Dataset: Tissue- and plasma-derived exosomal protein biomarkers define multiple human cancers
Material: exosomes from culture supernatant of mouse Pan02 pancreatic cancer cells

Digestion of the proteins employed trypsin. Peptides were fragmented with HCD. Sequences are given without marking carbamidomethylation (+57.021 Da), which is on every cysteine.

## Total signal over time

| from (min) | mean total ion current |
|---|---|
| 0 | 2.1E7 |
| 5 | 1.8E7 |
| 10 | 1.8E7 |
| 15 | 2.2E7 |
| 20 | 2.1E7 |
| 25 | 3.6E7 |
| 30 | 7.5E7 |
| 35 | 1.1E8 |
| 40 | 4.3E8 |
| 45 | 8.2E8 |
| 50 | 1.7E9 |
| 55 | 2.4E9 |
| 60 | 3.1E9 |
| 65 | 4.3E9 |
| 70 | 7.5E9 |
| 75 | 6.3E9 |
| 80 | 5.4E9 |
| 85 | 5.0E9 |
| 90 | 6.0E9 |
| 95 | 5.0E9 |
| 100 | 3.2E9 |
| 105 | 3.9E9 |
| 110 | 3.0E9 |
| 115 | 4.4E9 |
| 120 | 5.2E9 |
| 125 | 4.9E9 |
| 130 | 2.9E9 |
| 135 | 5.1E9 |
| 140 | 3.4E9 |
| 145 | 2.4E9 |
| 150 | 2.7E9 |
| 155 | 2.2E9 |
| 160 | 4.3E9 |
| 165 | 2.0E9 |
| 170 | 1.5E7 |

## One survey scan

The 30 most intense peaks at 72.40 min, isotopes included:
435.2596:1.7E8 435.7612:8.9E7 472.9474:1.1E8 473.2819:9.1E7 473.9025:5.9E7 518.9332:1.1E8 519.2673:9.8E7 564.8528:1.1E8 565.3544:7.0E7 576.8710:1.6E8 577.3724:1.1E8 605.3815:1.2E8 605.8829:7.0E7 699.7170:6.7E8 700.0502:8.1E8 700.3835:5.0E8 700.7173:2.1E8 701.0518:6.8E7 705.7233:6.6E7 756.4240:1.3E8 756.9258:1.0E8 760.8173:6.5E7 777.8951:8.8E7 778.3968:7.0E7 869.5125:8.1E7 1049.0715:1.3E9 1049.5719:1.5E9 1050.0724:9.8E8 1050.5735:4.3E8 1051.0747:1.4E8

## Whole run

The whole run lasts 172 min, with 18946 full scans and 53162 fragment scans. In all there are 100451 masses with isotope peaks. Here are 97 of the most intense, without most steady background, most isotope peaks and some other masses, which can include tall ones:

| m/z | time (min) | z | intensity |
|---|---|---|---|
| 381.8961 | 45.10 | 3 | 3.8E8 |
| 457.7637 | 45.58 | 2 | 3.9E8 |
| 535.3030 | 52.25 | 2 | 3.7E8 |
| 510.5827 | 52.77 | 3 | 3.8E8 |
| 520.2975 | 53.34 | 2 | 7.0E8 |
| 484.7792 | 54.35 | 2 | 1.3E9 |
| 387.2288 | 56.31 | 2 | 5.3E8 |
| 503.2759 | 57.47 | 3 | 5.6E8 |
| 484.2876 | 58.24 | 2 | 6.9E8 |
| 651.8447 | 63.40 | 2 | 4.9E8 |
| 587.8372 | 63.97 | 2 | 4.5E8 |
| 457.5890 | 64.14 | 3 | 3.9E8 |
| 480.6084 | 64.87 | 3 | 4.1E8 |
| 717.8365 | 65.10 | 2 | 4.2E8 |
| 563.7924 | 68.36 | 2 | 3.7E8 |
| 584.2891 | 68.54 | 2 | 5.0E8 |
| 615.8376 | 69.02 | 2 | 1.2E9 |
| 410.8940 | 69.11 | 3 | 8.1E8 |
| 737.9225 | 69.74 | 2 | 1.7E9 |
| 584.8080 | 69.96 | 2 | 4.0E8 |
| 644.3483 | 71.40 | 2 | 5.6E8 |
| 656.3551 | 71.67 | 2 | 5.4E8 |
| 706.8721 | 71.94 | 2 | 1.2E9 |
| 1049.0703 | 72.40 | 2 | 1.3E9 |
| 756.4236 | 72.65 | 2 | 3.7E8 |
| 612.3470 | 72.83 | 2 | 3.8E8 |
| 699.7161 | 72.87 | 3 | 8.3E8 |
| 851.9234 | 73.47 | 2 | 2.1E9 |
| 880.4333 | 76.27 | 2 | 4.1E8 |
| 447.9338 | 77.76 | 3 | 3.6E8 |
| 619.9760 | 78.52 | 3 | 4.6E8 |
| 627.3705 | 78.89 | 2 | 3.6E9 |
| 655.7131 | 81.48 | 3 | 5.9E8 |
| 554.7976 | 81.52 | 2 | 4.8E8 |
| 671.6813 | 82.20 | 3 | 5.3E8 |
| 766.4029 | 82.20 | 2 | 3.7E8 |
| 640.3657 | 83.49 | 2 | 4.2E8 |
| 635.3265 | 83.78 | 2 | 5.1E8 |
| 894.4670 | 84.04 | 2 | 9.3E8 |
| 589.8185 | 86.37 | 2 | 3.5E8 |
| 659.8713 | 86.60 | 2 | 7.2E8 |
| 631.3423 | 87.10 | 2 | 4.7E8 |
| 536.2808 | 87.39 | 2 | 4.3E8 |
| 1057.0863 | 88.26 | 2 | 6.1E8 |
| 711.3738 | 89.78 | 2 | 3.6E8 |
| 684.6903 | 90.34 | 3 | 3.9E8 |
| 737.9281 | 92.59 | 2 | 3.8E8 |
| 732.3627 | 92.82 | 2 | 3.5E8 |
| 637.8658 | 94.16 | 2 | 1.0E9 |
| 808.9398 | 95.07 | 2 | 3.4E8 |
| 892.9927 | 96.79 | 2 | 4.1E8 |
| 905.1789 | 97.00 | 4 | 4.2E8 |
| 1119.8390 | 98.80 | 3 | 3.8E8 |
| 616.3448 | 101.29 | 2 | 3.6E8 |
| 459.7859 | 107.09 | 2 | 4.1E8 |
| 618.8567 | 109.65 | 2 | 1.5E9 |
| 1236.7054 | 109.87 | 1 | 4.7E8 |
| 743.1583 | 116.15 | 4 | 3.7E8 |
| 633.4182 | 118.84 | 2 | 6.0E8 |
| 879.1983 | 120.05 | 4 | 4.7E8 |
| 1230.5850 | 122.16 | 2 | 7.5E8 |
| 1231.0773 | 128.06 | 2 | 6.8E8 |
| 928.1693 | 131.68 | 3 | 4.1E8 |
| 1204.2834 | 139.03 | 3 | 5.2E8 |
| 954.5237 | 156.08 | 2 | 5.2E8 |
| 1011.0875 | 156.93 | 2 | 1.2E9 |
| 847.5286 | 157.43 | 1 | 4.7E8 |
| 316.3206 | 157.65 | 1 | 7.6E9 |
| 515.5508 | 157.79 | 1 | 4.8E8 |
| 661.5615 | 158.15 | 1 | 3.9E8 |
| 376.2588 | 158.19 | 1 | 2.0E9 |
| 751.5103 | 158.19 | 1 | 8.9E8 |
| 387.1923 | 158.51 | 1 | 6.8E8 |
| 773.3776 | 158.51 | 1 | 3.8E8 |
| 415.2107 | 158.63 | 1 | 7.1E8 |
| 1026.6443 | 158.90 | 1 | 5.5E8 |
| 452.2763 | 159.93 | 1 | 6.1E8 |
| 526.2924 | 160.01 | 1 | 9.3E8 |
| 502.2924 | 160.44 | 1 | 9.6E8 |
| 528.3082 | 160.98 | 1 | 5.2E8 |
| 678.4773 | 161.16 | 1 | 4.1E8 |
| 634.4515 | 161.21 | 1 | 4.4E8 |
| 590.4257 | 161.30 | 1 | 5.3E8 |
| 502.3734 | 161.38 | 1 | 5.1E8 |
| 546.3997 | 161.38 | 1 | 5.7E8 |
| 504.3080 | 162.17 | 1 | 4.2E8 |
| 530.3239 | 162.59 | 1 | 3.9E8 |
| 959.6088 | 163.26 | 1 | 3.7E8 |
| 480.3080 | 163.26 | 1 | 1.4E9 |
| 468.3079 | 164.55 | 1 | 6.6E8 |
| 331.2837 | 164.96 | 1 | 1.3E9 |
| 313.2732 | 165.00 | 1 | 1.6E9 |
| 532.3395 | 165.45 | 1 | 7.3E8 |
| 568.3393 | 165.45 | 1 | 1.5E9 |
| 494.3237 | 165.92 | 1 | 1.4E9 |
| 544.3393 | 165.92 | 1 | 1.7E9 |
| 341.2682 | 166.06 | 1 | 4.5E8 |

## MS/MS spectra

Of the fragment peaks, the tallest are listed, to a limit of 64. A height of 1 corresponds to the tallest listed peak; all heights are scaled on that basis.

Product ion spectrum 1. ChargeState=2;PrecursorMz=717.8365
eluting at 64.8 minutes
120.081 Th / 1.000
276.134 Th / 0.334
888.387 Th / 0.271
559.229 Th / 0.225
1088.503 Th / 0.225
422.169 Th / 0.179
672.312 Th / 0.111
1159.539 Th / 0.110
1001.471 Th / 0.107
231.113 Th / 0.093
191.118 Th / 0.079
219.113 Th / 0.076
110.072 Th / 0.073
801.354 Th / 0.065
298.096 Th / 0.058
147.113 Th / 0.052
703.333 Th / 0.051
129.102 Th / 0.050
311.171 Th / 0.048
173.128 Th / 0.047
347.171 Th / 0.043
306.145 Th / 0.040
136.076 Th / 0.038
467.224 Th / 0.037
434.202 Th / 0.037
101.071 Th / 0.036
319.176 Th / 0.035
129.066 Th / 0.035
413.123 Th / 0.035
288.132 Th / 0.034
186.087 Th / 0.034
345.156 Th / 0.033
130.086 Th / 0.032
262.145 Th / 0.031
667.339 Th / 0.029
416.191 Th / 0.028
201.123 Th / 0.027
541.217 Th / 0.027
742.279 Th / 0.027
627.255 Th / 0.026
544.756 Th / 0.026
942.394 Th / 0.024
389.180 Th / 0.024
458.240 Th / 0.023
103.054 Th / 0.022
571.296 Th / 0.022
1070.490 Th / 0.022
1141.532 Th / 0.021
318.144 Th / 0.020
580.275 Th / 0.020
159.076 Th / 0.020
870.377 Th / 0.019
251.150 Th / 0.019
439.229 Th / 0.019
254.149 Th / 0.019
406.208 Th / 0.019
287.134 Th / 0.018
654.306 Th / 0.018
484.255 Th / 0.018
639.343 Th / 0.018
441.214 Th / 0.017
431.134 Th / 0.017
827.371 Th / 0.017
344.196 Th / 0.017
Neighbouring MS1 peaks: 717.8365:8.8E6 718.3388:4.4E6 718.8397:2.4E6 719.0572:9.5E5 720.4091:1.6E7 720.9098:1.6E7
Labelled peaks: 101.071 a2, 110.072 immonium H, 120.081 immonium F, 129.066 b2, 129.102 y1-H2O, 130.086 y1-NH3, 147.113 y1, 159.076 internal AS, 173.128 internal SL-CO, 191.118 internal AF-CO, 201.123 internal SL, 219.113 internal AF, 251.150 internal LH, 276.134 b3, 288.132 internal FAS-H2O, 298.096 internal HC, 306.145 internal FAS, 319.176 a4, 347.171 b4, 406.208 a5, 413.123 internal HCD, 416.191 b5-H2O, 422.169 y3, 434.202 b5, 467.224 internal SELH, 541.217 y4-H2O, 544.756 y9(2+), 559.229 y4, 580.275 y10(2+), 654.306 y5-H2O, 672.312 y5, 801.354 y6, 870.377 y7-H2O, 888.387 y7, 1001.471 y8, 1070.490 y9-H2O, 1088.503 y9, 1141.532 y10-H2O, 1159.539 y10
Suggested sequence: GAFASLSELHCDK (prob. 99%)

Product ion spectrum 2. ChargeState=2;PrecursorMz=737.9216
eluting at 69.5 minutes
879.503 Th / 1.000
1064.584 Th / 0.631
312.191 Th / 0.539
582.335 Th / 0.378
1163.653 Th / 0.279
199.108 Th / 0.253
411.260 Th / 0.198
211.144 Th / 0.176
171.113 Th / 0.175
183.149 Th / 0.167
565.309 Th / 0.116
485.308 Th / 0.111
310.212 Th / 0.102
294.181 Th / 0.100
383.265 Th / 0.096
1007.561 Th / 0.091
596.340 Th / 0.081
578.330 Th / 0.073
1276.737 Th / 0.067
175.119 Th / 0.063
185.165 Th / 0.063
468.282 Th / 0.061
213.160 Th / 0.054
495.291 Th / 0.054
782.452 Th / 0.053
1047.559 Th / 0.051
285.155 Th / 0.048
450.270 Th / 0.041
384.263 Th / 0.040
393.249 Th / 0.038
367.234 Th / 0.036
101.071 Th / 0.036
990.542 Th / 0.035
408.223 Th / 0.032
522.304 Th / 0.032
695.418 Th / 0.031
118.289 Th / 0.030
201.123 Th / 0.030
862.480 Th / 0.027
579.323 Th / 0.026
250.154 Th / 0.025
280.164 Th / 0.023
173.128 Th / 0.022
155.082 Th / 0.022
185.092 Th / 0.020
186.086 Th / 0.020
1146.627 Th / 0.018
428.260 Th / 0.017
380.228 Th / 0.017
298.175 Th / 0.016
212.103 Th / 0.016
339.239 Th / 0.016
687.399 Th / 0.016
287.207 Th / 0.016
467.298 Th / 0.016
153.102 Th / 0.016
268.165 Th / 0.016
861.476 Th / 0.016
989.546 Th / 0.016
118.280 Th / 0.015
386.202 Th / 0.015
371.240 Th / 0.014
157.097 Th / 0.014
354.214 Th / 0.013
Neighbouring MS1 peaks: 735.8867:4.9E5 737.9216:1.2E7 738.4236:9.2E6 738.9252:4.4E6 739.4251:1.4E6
Labelled peaks: 101.071 immonium Q, 155.082 internal PG, 157.097 internal VG, 171.113 a2, 173.128 internal SI-CO, 175.119 y1, 183.149 internal PI-CO, 185.092 internal PS, 185.165 internal IV-CO, 186.086 internal GQ, 199.108 b2, 201.123 internal SI, 211.144 internal PI, 212.103 internal PGG, 213.160 internal IV, 268.165 internal IPG, 280.164 internal PSI-H2O, 285.155 internal VGQ, 294.181 b3-H2O, 298.175 internal PSI, 310.212 internal PIV, 312.191 b3, 354.214 y3-NH3, 367.234 internal PIVG, 371.240 y3, 383.265 a4, 393.249 b4-H2O, 408.223 internal PGGPV, 411.260 b4, 428.260 y4, 450.270 b5-H2O, 468.282 b5, 495.291 internal PIVGQ, 565.309 y6-NH3, 578.330 b6-H2O, 582.335 y6, 596.340 b6, 687.399 y14(2+), 695.418 y7, 782.452 y8, 862.480 y9-NH3, 879.503 y9, 989.546 y10-H2O, 990.542 y10-NH3, 1007.561 y10, 1047.559 y11-NH3, 1064.584 y11, 1146.627 y12-NH3, 1163.653 y12, 1276.737 y13
Suggested sequence: TPIVGQPSIPGGPVR (prob. 99%)

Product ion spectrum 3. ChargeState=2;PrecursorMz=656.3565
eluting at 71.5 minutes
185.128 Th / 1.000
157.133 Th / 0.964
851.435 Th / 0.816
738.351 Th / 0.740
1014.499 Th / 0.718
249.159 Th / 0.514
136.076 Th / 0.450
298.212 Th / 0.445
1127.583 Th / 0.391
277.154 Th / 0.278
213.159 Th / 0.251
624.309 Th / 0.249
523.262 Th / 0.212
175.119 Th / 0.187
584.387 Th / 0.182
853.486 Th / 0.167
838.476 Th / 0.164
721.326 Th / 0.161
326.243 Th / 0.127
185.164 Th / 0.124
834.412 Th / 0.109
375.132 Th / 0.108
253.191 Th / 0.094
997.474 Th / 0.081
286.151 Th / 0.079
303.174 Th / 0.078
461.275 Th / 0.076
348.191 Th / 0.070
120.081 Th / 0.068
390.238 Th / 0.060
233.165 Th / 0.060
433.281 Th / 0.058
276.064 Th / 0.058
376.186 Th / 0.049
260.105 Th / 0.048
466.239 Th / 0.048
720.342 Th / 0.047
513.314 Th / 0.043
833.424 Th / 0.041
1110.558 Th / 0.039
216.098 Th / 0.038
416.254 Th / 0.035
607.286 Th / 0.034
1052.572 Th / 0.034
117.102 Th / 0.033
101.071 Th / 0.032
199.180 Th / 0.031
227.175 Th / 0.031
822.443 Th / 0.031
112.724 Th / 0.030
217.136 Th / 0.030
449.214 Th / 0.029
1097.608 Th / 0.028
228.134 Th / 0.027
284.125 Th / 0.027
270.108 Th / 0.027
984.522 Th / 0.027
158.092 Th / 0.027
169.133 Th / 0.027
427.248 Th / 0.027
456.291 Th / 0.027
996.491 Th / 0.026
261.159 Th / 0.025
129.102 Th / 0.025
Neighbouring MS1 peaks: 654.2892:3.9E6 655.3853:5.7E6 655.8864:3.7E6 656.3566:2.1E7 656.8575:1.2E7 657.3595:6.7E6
Labelled peaks: 101.071 immonium Q, 136.076 immonium Y, 157.133 a2, 158.092 y1-NH3, 175.119 y1, 185.128 b2, 199.180 internal IL-CO, 216.098 internal NT, 227.175 internal IL, 228.134 internal LN, 249.159 internal LY-CO, 277.154 internal LY, 286.151 y2-NH3, 298.212 b3, 303.174 y2, 390.238 internal ILY, 433.281 a4, 449.214 y3-NH3, 461.275 b4, 466.239 y3, 523.262 y4, 607.286 y5-NH3, 624.309 y5, 720.342 y6-H2O, 721.326 y6-NH3, 738.351 y6, 833.424 y7-H2O, 834.412 y7-NH3, 851.435 y7, 996.491 y8-H2O, 997.474 y8-NH3, 1014.499 y8, 1110.558 y9-NH3, 1127.583 y9
Suggested sequence: AILYLNTGYQR (prob. 99%)

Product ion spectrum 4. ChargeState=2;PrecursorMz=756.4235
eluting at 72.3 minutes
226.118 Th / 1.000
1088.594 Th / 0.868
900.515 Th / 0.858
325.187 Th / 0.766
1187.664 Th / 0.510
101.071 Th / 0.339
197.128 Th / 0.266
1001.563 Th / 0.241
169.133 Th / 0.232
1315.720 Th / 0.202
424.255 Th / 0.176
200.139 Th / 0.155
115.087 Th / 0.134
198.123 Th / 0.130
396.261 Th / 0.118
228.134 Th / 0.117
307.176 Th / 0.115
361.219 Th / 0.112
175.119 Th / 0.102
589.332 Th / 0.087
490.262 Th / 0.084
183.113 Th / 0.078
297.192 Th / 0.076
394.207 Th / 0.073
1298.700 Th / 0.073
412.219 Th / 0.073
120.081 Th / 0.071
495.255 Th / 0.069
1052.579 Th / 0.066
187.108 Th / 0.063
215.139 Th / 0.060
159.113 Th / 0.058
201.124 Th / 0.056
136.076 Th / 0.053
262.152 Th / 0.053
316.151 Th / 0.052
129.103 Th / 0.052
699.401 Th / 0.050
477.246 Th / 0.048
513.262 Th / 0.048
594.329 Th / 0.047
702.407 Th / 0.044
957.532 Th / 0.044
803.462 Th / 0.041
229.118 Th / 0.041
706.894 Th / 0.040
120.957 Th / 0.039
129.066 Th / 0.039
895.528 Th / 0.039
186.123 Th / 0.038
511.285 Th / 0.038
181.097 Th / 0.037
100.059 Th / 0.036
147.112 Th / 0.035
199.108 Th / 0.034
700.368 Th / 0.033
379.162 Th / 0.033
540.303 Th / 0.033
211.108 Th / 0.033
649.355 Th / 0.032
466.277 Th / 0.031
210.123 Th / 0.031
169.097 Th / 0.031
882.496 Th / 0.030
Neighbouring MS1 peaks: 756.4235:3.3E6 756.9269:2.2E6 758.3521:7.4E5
Labelled peaks: 101.071 immonium Q, 159.113 internal VS-CO, 169.097 internal VS-H2O, 169.133 a2, 175.119 y1, 181.097 internal TP-H2O, 187.108 internal VS, 197.128 b2, 198.123 internal PQ-CO, 199.108 internal TP, 200.139 internal QV-CO, 201.124 internal VE-CO, 211.108 internal VE-H2O, 215.139 internal TL, 226.118 internal PQ, 228.134 internal QV, 229.118 internal VE, 262.152 y2, 297.192 a3, 307.176 b3-H2O, 316.151 internal EVS, 325.187 b3, 361.219 y3, 396.261 a4, 412.219 internal PQVS, 424.255 b4, 490.262 y4, 511.285 b5, 540.303 internal PTLVE, 589.332 y5, 594.329 y11(2+), 649.355 y12-H2O(2+), 702.407 y6, 706.894 y13(2+), 803.462 y7, 882.496 y8-H2O, 900.515 y8, 1001.563 y9, 1088.594 y10, 1187.664 y11, 1298.700 y12-NH3, 1315.720 y12
Suggested sequence: VPQVSTPTLVEVSR (prob. 99%)

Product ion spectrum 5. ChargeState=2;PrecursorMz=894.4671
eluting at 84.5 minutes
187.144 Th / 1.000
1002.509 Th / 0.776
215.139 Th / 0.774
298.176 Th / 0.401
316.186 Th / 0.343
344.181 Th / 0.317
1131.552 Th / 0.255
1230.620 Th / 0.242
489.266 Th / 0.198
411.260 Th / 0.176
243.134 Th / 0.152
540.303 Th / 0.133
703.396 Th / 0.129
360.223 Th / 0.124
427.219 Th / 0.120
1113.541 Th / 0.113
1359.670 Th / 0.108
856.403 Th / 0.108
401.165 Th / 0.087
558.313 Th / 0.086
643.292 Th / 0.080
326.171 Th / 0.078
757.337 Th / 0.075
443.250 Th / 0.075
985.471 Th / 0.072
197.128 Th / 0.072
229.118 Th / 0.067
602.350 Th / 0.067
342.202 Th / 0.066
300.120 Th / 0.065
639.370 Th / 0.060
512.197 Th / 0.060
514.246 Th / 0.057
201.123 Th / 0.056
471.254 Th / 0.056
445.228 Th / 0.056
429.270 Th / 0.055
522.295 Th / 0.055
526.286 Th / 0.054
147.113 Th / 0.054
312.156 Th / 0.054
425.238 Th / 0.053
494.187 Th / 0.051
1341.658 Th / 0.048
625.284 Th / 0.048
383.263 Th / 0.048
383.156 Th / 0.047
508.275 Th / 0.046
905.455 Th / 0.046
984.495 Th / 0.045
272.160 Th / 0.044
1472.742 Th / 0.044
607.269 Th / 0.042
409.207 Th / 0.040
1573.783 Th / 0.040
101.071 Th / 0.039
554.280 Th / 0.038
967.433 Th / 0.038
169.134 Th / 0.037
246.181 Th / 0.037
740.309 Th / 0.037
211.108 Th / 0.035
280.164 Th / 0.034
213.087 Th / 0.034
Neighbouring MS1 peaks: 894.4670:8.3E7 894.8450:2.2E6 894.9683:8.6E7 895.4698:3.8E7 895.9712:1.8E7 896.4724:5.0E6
Labelled peaks: 147.113 y1, 187.144 a2, 197.128 b2-H2O, 201.123 internal EV-CO, 211.108 internal EV-H2O, 215.139 b2, 229.118 internal EV, 243.134 internal LE, 246.181 y2, 298.176 b3-H2O, 300.120 internal PSD, 316.186 b3, 326.171 internal VEP, 342.202 internal LEV, 344.181 internal TLE, 360.223 y3, 401.165 internal PSDT, 411.260 b4-H2O, 429.270 b4, 443.250 internal TLEV, 471.254 y4-H2O, 489.266 y4, 514.246 internal PSDTI, 540.303 b5-H2O, 558.313 b5, 602.350 y5, 639.370 b6-H2O, 643.292 internal PSDTIE, 703.396 y6, 905.455 y8, 984.495 y9-H2O, 1002.509 y9, 1113.541 y10-H2O, 1131.552 y10, 1230.620 y11, 1341.658 y12-H2O, 1359.670 y12, 1472.742 y13, 1573.783 y14
Suggested sequence: TITLEVEPSDTIENVK (prob. 99%)

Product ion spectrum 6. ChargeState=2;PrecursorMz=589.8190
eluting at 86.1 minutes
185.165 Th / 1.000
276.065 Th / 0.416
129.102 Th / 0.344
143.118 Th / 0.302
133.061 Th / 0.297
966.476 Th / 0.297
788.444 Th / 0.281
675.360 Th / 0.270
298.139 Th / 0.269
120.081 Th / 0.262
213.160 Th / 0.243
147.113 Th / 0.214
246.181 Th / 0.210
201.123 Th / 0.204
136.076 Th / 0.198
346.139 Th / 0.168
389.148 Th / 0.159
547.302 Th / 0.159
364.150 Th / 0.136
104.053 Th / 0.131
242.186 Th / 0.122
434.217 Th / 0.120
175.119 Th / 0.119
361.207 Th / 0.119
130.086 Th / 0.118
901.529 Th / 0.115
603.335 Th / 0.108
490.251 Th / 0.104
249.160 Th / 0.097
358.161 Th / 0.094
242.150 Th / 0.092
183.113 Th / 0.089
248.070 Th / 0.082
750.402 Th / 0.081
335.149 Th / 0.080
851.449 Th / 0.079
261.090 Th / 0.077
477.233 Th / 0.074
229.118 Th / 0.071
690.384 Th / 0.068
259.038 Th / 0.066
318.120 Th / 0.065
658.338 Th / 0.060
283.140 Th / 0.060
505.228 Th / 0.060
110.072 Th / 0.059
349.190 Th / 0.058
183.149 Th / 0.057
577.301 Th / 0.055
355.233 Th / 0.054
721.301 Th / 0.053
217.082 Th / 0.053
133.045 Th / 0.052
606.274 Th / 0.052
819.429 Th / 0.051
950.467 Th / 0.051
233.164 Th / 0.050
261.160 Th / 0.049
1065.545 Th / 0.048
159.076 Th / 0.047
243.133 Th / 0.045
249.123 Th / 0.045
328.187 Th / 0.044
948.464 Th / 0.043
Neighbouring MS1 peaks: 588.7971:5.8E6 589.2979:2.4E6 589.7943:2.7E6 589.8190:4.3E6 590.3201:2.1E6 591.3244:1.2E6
Labelled peaks: 120.081 immonium F, 129.102 y1-H2O, 130.086 y1-NH3, 147.113 y1, 185.165 a2, 213.160 b2, 246.181 y2, 328.187 b3, 346.139 internal DTF-H2O, 358.161 internal LED, 361.207 y3, 364.150 internal DTF, 477.233 internal DTFL, 490.251 y4, 505.228 internal FLED, 603.335 y5, 750.402 y6, 851.449 y7, 948.464 y8-H2O, 966.476 y8, 1065.545 y9
Suggested sequence: LVDTFLEDVK (prob. 99%)

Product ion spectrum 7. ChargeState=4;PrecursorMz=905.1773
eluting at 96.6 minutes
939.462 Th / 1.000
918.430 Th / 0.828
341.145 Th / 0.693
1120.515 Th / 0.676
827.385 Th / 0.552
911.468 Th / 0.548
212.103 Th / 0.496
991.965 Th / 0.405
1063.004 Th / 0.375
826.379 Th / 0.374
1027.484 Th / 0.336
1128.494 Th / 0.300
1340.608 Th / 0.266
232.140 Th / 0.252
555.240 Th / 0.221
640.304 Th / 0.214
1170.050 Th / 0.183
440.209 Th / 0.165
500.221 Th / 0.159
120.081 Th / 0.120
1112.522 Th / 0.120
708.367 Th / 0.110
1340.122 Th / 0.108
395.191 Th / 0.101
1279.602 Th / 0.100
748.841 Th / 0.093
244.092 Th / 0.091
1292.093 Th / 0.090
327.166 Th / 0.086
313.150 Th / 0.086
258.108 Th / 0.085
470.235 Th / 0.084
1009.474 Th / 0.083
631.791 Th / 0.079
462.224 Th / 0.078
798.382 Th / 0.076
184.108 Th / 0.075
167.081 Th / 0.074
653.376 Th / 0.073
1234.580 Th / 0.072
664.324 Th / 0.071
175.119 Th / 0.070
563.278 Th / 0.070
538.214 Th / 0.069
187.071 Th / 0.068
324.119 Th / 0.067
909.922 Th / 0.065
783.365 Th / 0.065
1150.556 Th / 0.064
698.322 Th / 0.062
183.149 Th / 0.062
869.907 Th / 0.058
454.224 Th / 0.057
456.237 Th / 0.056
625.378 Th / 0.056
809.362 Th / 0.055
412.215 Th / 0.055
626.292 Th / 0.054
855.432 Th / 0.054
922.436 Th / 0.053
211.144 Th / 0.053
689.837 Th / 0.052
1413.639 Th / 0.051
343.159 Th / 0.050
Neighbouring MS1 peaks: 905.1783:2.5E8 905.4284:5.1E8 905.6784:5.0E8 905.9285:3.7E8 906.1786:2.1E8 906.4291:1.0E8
Labelled peaks: 120.081 immonium F, 175.119 y1, 183.149 internal LP-CO, 184.108 internal PN-CO, 187.071 internal N(+0.98)A, 211.144 internal LP, 212.103 internal PN, 232.140 y2, 244.092 internal NE, 258.108 internal N(+0.98)AA, 327.166 internal PTQ, 341.145 internal PNE, 343.159 internal NEV, 470.235 b9(2+), 500.221 b5, 555.240 internal PNEVN(+0.98), 563.278 y5, 631.791 b12-NH3(2+), 640.304 b12(2+), 664.324 y6, 689.837 b13(2+), 698.322 b7, 708.367 internal PLERPD, 748.841 y12(2+), 798.382 a8, 826.379 b8, 827.385 y7, 869.907 y14(2+), 909.922 y15-NH3(2+), 911.468 a9, 918.430 y15(2+), 922.436 b9-NH3, 939.462 b9, 991.965 y16(2+), 1027.484 y17(2+), 1063.004 y18(2+), 1120.515 y19(2+), 1128.494 y9, 1150.556 b11, 1170.050 y20(2+), 1234.580 y21(2+), 1279.602 b12, 1340.122 y23(2+)
Suggested sequence: GNDGRPTQLPNEVN(+0.98)AAFPLERPDWDYTTTEGR (prob. 99%)

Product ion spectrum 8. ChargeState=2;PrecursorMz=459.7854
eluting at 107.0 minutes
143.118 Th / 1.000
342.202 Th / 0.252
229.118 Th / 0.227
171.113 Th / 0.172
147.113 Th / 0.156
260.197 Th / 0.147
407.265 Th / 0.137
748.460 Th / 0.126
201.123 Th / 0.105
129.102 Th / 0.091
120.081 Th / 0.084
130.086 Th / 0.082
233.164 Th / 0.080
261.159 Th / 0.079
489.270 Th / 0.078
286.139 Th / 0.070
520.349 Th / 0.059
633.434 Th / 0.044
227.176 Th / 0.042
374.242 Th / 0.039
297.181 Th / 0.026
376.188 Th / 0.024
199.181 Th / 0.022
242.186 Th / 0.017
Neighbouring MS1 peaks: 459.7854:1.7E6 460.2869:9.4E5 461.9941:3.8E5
Labelled peaks: 120.081 immonium F, 129.102 y1-H2O, 130.086 y1-NH3, 143.118 a2, 147.113 y1, 171.113 b2, 199.181 internal LL-CO, 201.123 internal LD-CO, 227.176 internal LL, 229.118 internal LD, 233.164 internal LF-CO, 242.186 y2-H2O, 260.197 y2, 261.159 internal LF, 286.139 b3, 342.202 internal LDL, 374.242 internal LLF, 407.265 y3, 489.270 internal DLLF, 520.349 y4, 633.434 y5, 748.460 y6
Suggested sequence: GLDLLFLK (prob. 99%)

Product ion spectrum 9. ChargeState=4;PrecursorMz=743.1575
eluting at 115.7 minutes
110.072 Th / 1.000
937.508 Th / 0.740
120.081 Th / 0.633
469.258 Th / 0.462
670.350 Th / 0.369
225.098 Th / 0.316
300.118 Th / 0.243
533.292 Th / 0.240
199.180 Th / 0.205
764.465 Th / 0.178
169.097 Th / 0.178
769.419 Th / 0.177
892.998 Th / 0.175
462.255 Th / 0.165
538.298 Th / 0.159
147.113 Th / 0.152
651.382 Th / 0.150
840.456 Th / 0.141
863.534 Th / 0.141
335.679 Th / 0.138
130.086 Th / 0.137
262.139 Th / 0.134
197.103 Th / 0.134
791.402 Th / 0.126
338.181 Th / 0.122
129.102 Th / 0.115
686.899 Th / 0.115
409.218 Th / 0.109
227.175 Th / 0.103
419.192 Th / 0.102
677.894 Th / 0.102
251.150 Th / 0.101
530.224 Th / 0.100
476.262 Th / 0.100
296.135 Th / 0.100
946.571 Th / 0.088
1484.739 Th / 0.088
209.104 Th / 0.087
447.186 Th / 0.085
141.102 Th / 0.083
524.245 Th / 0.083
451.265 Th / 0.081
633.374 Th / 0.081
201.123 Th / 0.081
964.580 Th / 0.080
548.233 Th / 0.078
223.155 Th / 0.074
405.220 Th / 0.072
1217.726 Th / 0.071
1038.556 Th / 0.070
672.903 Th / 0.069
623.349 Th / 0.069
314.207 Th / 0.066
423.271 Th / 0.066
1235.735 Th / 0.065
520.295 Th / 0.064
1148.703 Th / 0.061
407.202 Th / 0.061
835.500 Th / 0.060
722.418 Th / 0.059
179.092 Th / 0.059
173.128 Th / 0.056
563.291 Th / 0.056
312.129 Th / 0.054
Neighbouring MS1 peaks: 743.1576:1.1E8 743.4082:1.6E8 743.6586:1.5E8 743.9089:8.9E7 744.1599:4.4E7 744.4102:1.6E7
Labelled peaks: 110.072 immonium H, 120.081 immonium F, 129.102 y1-H2O, 130.086 y1-NH3, 141.102 internal PA-CO, 147.113 y1, 169.097 internal PA, 173.128 internal LS-CO, 197.103 internal SH-CO, 199.180 a2, 201.123 internal LS, 209.104 internal HA, 223.155 internal HL-CO, 225.098 internal SH, 227.175 b2, 251.150 internal HL, 262.139 y2, 296.135 internal ASH, 300.118 internal PSD, 312.129 internal SHS, 314.207 b3, 335.679 y6(2+), 338.181 internal LSH, 409.218 internal LASH, 423.271 a4, 447.186 internal PSDF, 451.265 b4, 462.255 y4, 469.258 y9(2+), 476.262 internal PAVHA, 533.292 y5, 538.298 b5, 548.233 internal PSDFT, 563.291 internal PAVHAS, 633.374 b6-H2O, 651.382 b6, 670.350 y6, 677.894 b13-H2O(2+), 686.899 b13(2+), 764.465 b7, 769.419 y7, 840.456 y8, 863.534 b8, 892.998 b17(2+), 937.508 y9, 946.571 b9-H2O, 964.580 b9, 1038.556 y10, 1148.703 b11, 1217.726 b12-H2O, 1235.735 b12, 1484.739 y14
Suggested sequence: LLSHSLLVTLASHLPSDFTPAVHASLDK (prob. 99%)

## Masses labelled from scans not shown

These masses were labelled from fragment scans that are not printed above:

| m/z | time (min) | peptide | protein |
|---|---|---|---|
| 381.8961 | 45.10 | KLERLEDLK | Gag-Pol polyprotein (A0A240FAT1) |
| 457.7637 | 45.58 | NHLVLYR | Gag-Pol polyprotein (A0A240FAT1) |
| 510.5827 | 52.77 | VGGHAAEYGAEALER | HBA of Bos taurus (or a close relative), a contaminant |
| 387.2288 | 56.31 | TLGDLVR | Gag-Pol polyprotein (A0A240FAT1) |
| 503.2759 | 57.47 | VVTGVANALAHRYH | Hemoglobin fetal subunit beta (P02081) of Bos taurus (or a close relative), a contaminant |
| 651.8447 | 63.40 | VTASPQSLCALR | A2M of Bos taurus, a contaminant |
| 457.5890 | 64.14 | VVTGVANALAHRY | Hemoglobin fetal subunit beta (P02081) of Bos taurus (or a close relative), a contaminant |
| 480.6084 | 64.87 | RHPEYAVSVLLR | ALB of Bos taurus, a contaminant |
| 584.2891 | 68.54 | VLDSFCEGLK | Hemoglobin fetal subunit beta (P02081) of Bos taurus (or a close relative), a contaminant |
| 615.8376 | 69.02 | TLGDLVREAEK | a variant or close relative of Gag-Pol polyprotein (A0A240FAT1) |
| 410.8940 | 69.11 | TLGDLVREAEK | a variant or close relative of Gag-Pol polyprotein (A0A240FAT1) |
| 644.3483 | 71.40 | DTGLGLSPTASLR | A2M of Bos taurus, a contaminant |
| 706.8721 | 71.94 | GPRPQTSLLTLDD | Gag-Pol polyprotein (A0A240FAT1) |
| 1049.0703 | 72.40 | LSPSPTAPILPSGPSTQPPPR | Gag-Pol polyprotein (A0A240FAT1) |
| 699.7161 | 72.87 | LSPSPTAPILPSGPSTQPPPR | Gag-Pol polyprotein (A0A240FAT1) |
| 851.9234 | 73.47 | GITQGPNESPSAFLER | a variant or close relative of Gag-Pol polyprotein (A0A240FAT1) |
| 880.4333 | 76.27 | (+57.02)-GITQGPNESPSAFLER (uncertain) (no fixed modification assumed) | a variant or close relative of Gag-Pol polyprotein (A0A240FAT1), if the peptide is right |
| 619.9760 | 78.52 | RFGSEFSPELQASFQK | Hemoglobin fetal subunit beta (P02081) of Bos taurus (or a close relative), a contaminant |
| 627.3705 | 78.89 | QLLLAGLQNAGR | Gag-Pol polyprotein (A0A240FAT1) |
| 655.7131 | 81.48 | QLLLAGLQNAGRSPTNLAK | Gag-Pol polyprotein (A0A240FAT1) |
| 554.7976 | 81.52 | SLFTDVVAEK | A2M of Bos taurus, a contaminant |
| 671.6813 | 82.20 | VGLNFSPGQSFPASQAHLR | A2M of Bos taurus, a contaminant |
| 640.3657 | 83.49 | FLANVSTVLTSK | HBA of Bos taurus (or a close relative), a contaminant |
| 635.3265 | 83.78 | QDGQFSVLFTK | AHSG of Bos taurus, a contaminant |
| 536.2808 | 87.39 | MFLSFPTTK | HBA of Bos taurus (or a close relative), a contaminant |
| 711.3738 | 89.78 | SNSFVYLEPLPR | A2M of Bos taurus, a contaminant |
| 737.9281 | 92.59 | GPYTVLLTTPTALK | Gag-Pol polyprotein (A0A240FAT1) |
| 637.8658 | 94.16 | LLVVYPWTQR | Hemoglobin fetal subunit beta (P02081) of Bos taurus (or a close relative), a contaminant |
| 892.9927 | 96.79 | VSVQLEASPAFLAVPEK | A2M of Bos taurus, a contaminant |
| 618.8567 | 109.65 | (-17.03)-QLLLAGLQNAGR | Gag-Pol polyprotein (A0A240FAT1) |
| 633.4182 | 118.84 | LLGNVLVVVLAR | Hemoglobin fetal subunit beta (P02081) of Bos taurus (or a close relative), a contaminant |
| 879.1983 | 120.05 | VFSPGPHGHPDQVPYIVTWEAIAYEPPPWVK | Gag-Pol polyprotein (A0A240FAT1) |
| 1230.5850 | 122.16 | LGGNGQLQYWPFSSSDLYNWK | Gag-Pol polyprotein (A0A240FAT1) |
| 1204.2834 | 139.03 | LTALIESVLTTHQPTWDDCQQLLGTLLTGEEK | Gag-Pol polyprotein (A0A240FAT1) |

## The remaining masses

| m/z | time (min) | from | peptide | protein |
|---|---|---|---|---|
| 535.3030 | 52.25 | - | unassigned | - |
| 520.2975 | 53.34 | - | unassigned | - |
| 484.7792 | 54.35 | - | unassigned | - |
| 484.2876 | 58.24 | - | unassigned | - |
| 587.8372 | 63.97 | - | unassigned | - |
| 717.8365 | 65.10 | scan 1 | GAFASLSELHCDK | Hemoglobin fetal subunit beta (P02081) of Bos taurus (or a close relative), a contaminant |
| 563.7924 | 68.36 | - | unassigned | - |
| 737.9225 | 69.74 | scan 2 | TPIVGQPSIPGGPVR | AHSG of Bos taurus, a contaminant |
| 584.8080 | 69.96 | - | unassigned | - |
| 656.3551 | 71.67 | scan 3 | AILYLNTGYQR | A2M of Bos taurus, a contaminant |
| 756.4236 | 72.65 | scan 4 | VPQVSTPTLVEVSR | ALB of Bos taurus, a contaminant |
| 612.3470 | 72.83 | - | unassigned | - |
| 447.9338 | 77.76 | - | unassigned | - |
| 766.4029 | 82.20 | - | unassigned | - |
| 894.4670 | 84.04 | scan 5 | TITLEVEPSDTIENVK | Ubc (or a close relative) |
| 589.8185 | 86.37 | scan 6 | LVDTFLEDVK | SERPINA1 of Bos taurus, a contaminant |
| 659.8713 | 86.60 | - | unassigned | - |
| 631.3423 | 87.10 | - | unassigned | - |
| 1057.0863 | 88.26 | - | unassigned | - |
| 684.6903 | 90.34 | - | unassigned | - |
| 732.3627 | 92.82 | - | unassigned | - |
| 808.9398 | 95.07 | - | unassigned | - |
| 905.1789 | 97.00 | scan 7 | GNDGRPTQLPNEVN(+0.98)AAFPLERPDWDYTTTEGR | a variant or close relative of Gag-Pol polyprotein (A0A240FAT1) |
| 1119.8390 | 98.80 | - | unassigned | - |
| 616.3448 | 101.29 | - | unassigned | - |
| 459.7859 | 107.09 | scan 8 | GLDLLFLK | env (or a close relative) |
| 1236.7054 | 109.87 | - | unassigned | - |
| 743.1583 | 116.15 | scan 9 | LLSHSLLVTLASHLPSDFTPAVHASLDK | HBA of Bos taurus (or a close relative), a contaminant |
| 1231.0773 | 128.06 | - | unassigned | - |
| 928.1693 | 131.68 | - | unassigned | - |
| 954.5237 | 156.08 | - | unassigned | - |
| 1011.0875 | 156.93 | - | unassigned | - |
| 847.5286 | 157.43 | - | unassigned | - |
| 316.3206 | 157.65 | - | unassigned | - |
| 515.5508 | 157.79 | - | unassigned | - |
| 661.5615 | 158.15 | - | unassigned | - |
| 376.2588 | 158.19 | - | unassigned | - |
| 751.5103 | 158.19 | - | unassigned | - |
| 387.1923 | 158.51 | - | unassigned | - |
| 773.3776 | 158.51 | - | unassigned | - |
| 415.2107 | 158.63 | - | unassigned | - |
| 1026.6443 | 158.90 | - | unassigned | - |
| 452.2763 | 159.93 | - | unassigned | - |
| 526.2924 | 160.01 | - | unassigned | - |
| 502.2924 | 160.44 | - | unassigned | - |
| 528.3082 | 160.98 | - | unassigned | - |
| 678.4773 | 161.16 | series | likely a PEG-type polymer or detergent, in a series 44.026 Da apart in neutral mass | - |
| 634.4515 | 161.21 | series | likely a PEG-type polymer or detergent, in a series 44.026 Da apart in neutral mass | - |
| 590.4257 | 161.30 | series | likely a PEG-type polymer or detergent, in a series 44.026 Da apart in neutral mass | - |
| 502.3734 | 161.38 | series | likely a PEG-type polymer or detergent, in a series 44.026 Da apart in neutral mass | - |
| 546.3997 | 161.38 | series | likely a PEG-type polymer or detergent, in a series 44.026 Da apart in neutral mass | - |
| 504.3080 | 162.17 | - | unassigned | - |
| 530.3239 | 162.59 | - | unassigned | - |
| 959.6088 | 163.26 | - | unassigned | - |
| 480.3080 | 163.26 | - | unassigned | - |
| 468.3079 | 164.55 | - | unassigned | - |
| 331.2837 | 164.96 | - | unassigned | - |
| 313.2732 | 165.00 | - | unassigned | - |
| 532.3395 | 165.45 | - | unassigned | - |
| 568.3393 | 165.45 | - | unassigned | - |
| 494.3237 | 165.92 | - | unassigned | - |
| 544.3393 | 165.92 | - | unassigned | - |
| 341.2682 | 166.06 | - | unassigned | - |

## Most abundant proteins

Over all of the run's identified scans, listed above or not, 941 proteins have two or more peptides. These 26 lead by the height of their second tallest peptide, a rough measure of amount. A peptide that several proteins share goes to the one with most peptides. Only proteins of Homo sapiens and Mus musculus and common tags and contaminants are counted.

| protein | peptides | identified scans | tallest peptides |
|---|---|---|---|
| Gag-Pol polyprotein (A0A240FAT1) | 183 | 495 | 3.6E9 2.1E9 1.3E9 |
| Hemoglobin fetal subunit beta (P02081, Bos taurus), a common contaminant | 26 | 129 | 1.0E9 6.3E8 6.0E8 |
| Alpha-2-macroglobulin (A2M, Q7SIH1, Bos taurus), a common contaminant | 89 | 254 | 5.6E8 5.4E8 5.3E8 |
| Alpha-2-HS-glycoprotein (AHSG, P12763, Bos taurus), a common contaminant | 21 | 97 | 1.7E9 5.1E8 2.4E8 |
| Hemoglobin subunit alpha (HBA, P01966, Bos taurus), a common contaminant | 18 | 54 | 4.3E8 4.2E8 3.8E8 |
| Albumin (ALB, P02769, Bos taurus), a common contaminant | 60 | 122 | 4.6E8 4.1E8 3.7E8 |
| Envelope glycoprotein (env, Q60589) | 34 | 80 | 6.2E8 4.1E8 2.7E8 |
| Actin, cytoplasmic 2 (Actg1, P63260) (or a close relative) | 27 | 58 | 4.9E8 4.1E8 2.1E8 |
| MLV-related proviral Env polyprotein (P10404) | 16 | 41 | 5.7E8 3.3E8 2.9E8 |
| Polyubiquitin-C (Ubc, P0CG50) (or a close relative) | 13 | 30 | 9.3E8 2.9E8 1.6E8 |
| Prothrombin (F2, P00735, Bos taurus), a common contaminant | 30 | 54 | 2.6E8 2.3E8 8.9E7 |
| Complement C3 (C3, Q2UVX4, Bos taurus), a common contaminant | 113 | 249 | 2.5E8 2.2E8 1.7E8 |
| Integrin alpha-3 (Itga3, Q62470) | 26 | 36 | 1.9E8 1.9E8 7.2E7 |
| Heat shock cognate 71 kDa protein (Hspa8, P63017) | 32 | 57 | 3.4E8 1.8E8 1.2E8 |
| Lactadherin (Mfge8, P21956) | 26 | 40 | 1.8E8 1.7E8 1.5E8 |
| Elongation factor 1-alpha 1 (Eef1a1, P10126) (or a close relative) | 19 | 53 | 3.1E8 1.6E8 1.6E8 |
| Histone H4 (H4c1, P62806) | 9 | 17 | 1.7E8 1.6E8 6.1E7 |
| Syntenin-1 (Sdcbp, O08992) | 14 | 30 | 2.1E8 1.5E8 6.7E7 |
| Tubulin alpha-1B chain (Tuba1b, P05213) (or a close relative) | 20 | 34 | 1.8E8 1.4E8 1.0E8 |
| Programmed cell death 6-interacting protein (Pdcd6ip, Q9WU78) | 42 | 59 | 1.4E8 1.3E8 9.2E7 |
| Tubulin beta-5 chain (Tubb5, P99024) | 20 | 36 | 2.3E8 1.2E8 7.1E7 |
| Integrin beta-1 (Itgb1, P09055) | 26 | 46 | 1.3E8 1.1E8 1.1E8 |
| Polyadenylate-binding protein 1 (Pabpc1, P29341) | 28 | 44 | 1.1E8 1.1E8 7.8E7 |
| Histone H2A type 1-B (H2ac4, C0HKE1) (or a close relative) | 4 | 8 | 1.3E8 1.1E8 4.0E7 |
| Inter-alpha-trypsin inhibitor heavy chain H4 (ITIH4, Q3T052, Bos taurus), a common contaminant | 38 | 71 | 2.0E8 1.0E8 1.0E8 |
| Apolipoprotein A-I (APOA1, P15497, Bos taurus), a common contaminant | 23 | 43 | 2.0E8 1.0E8 9.5E7 |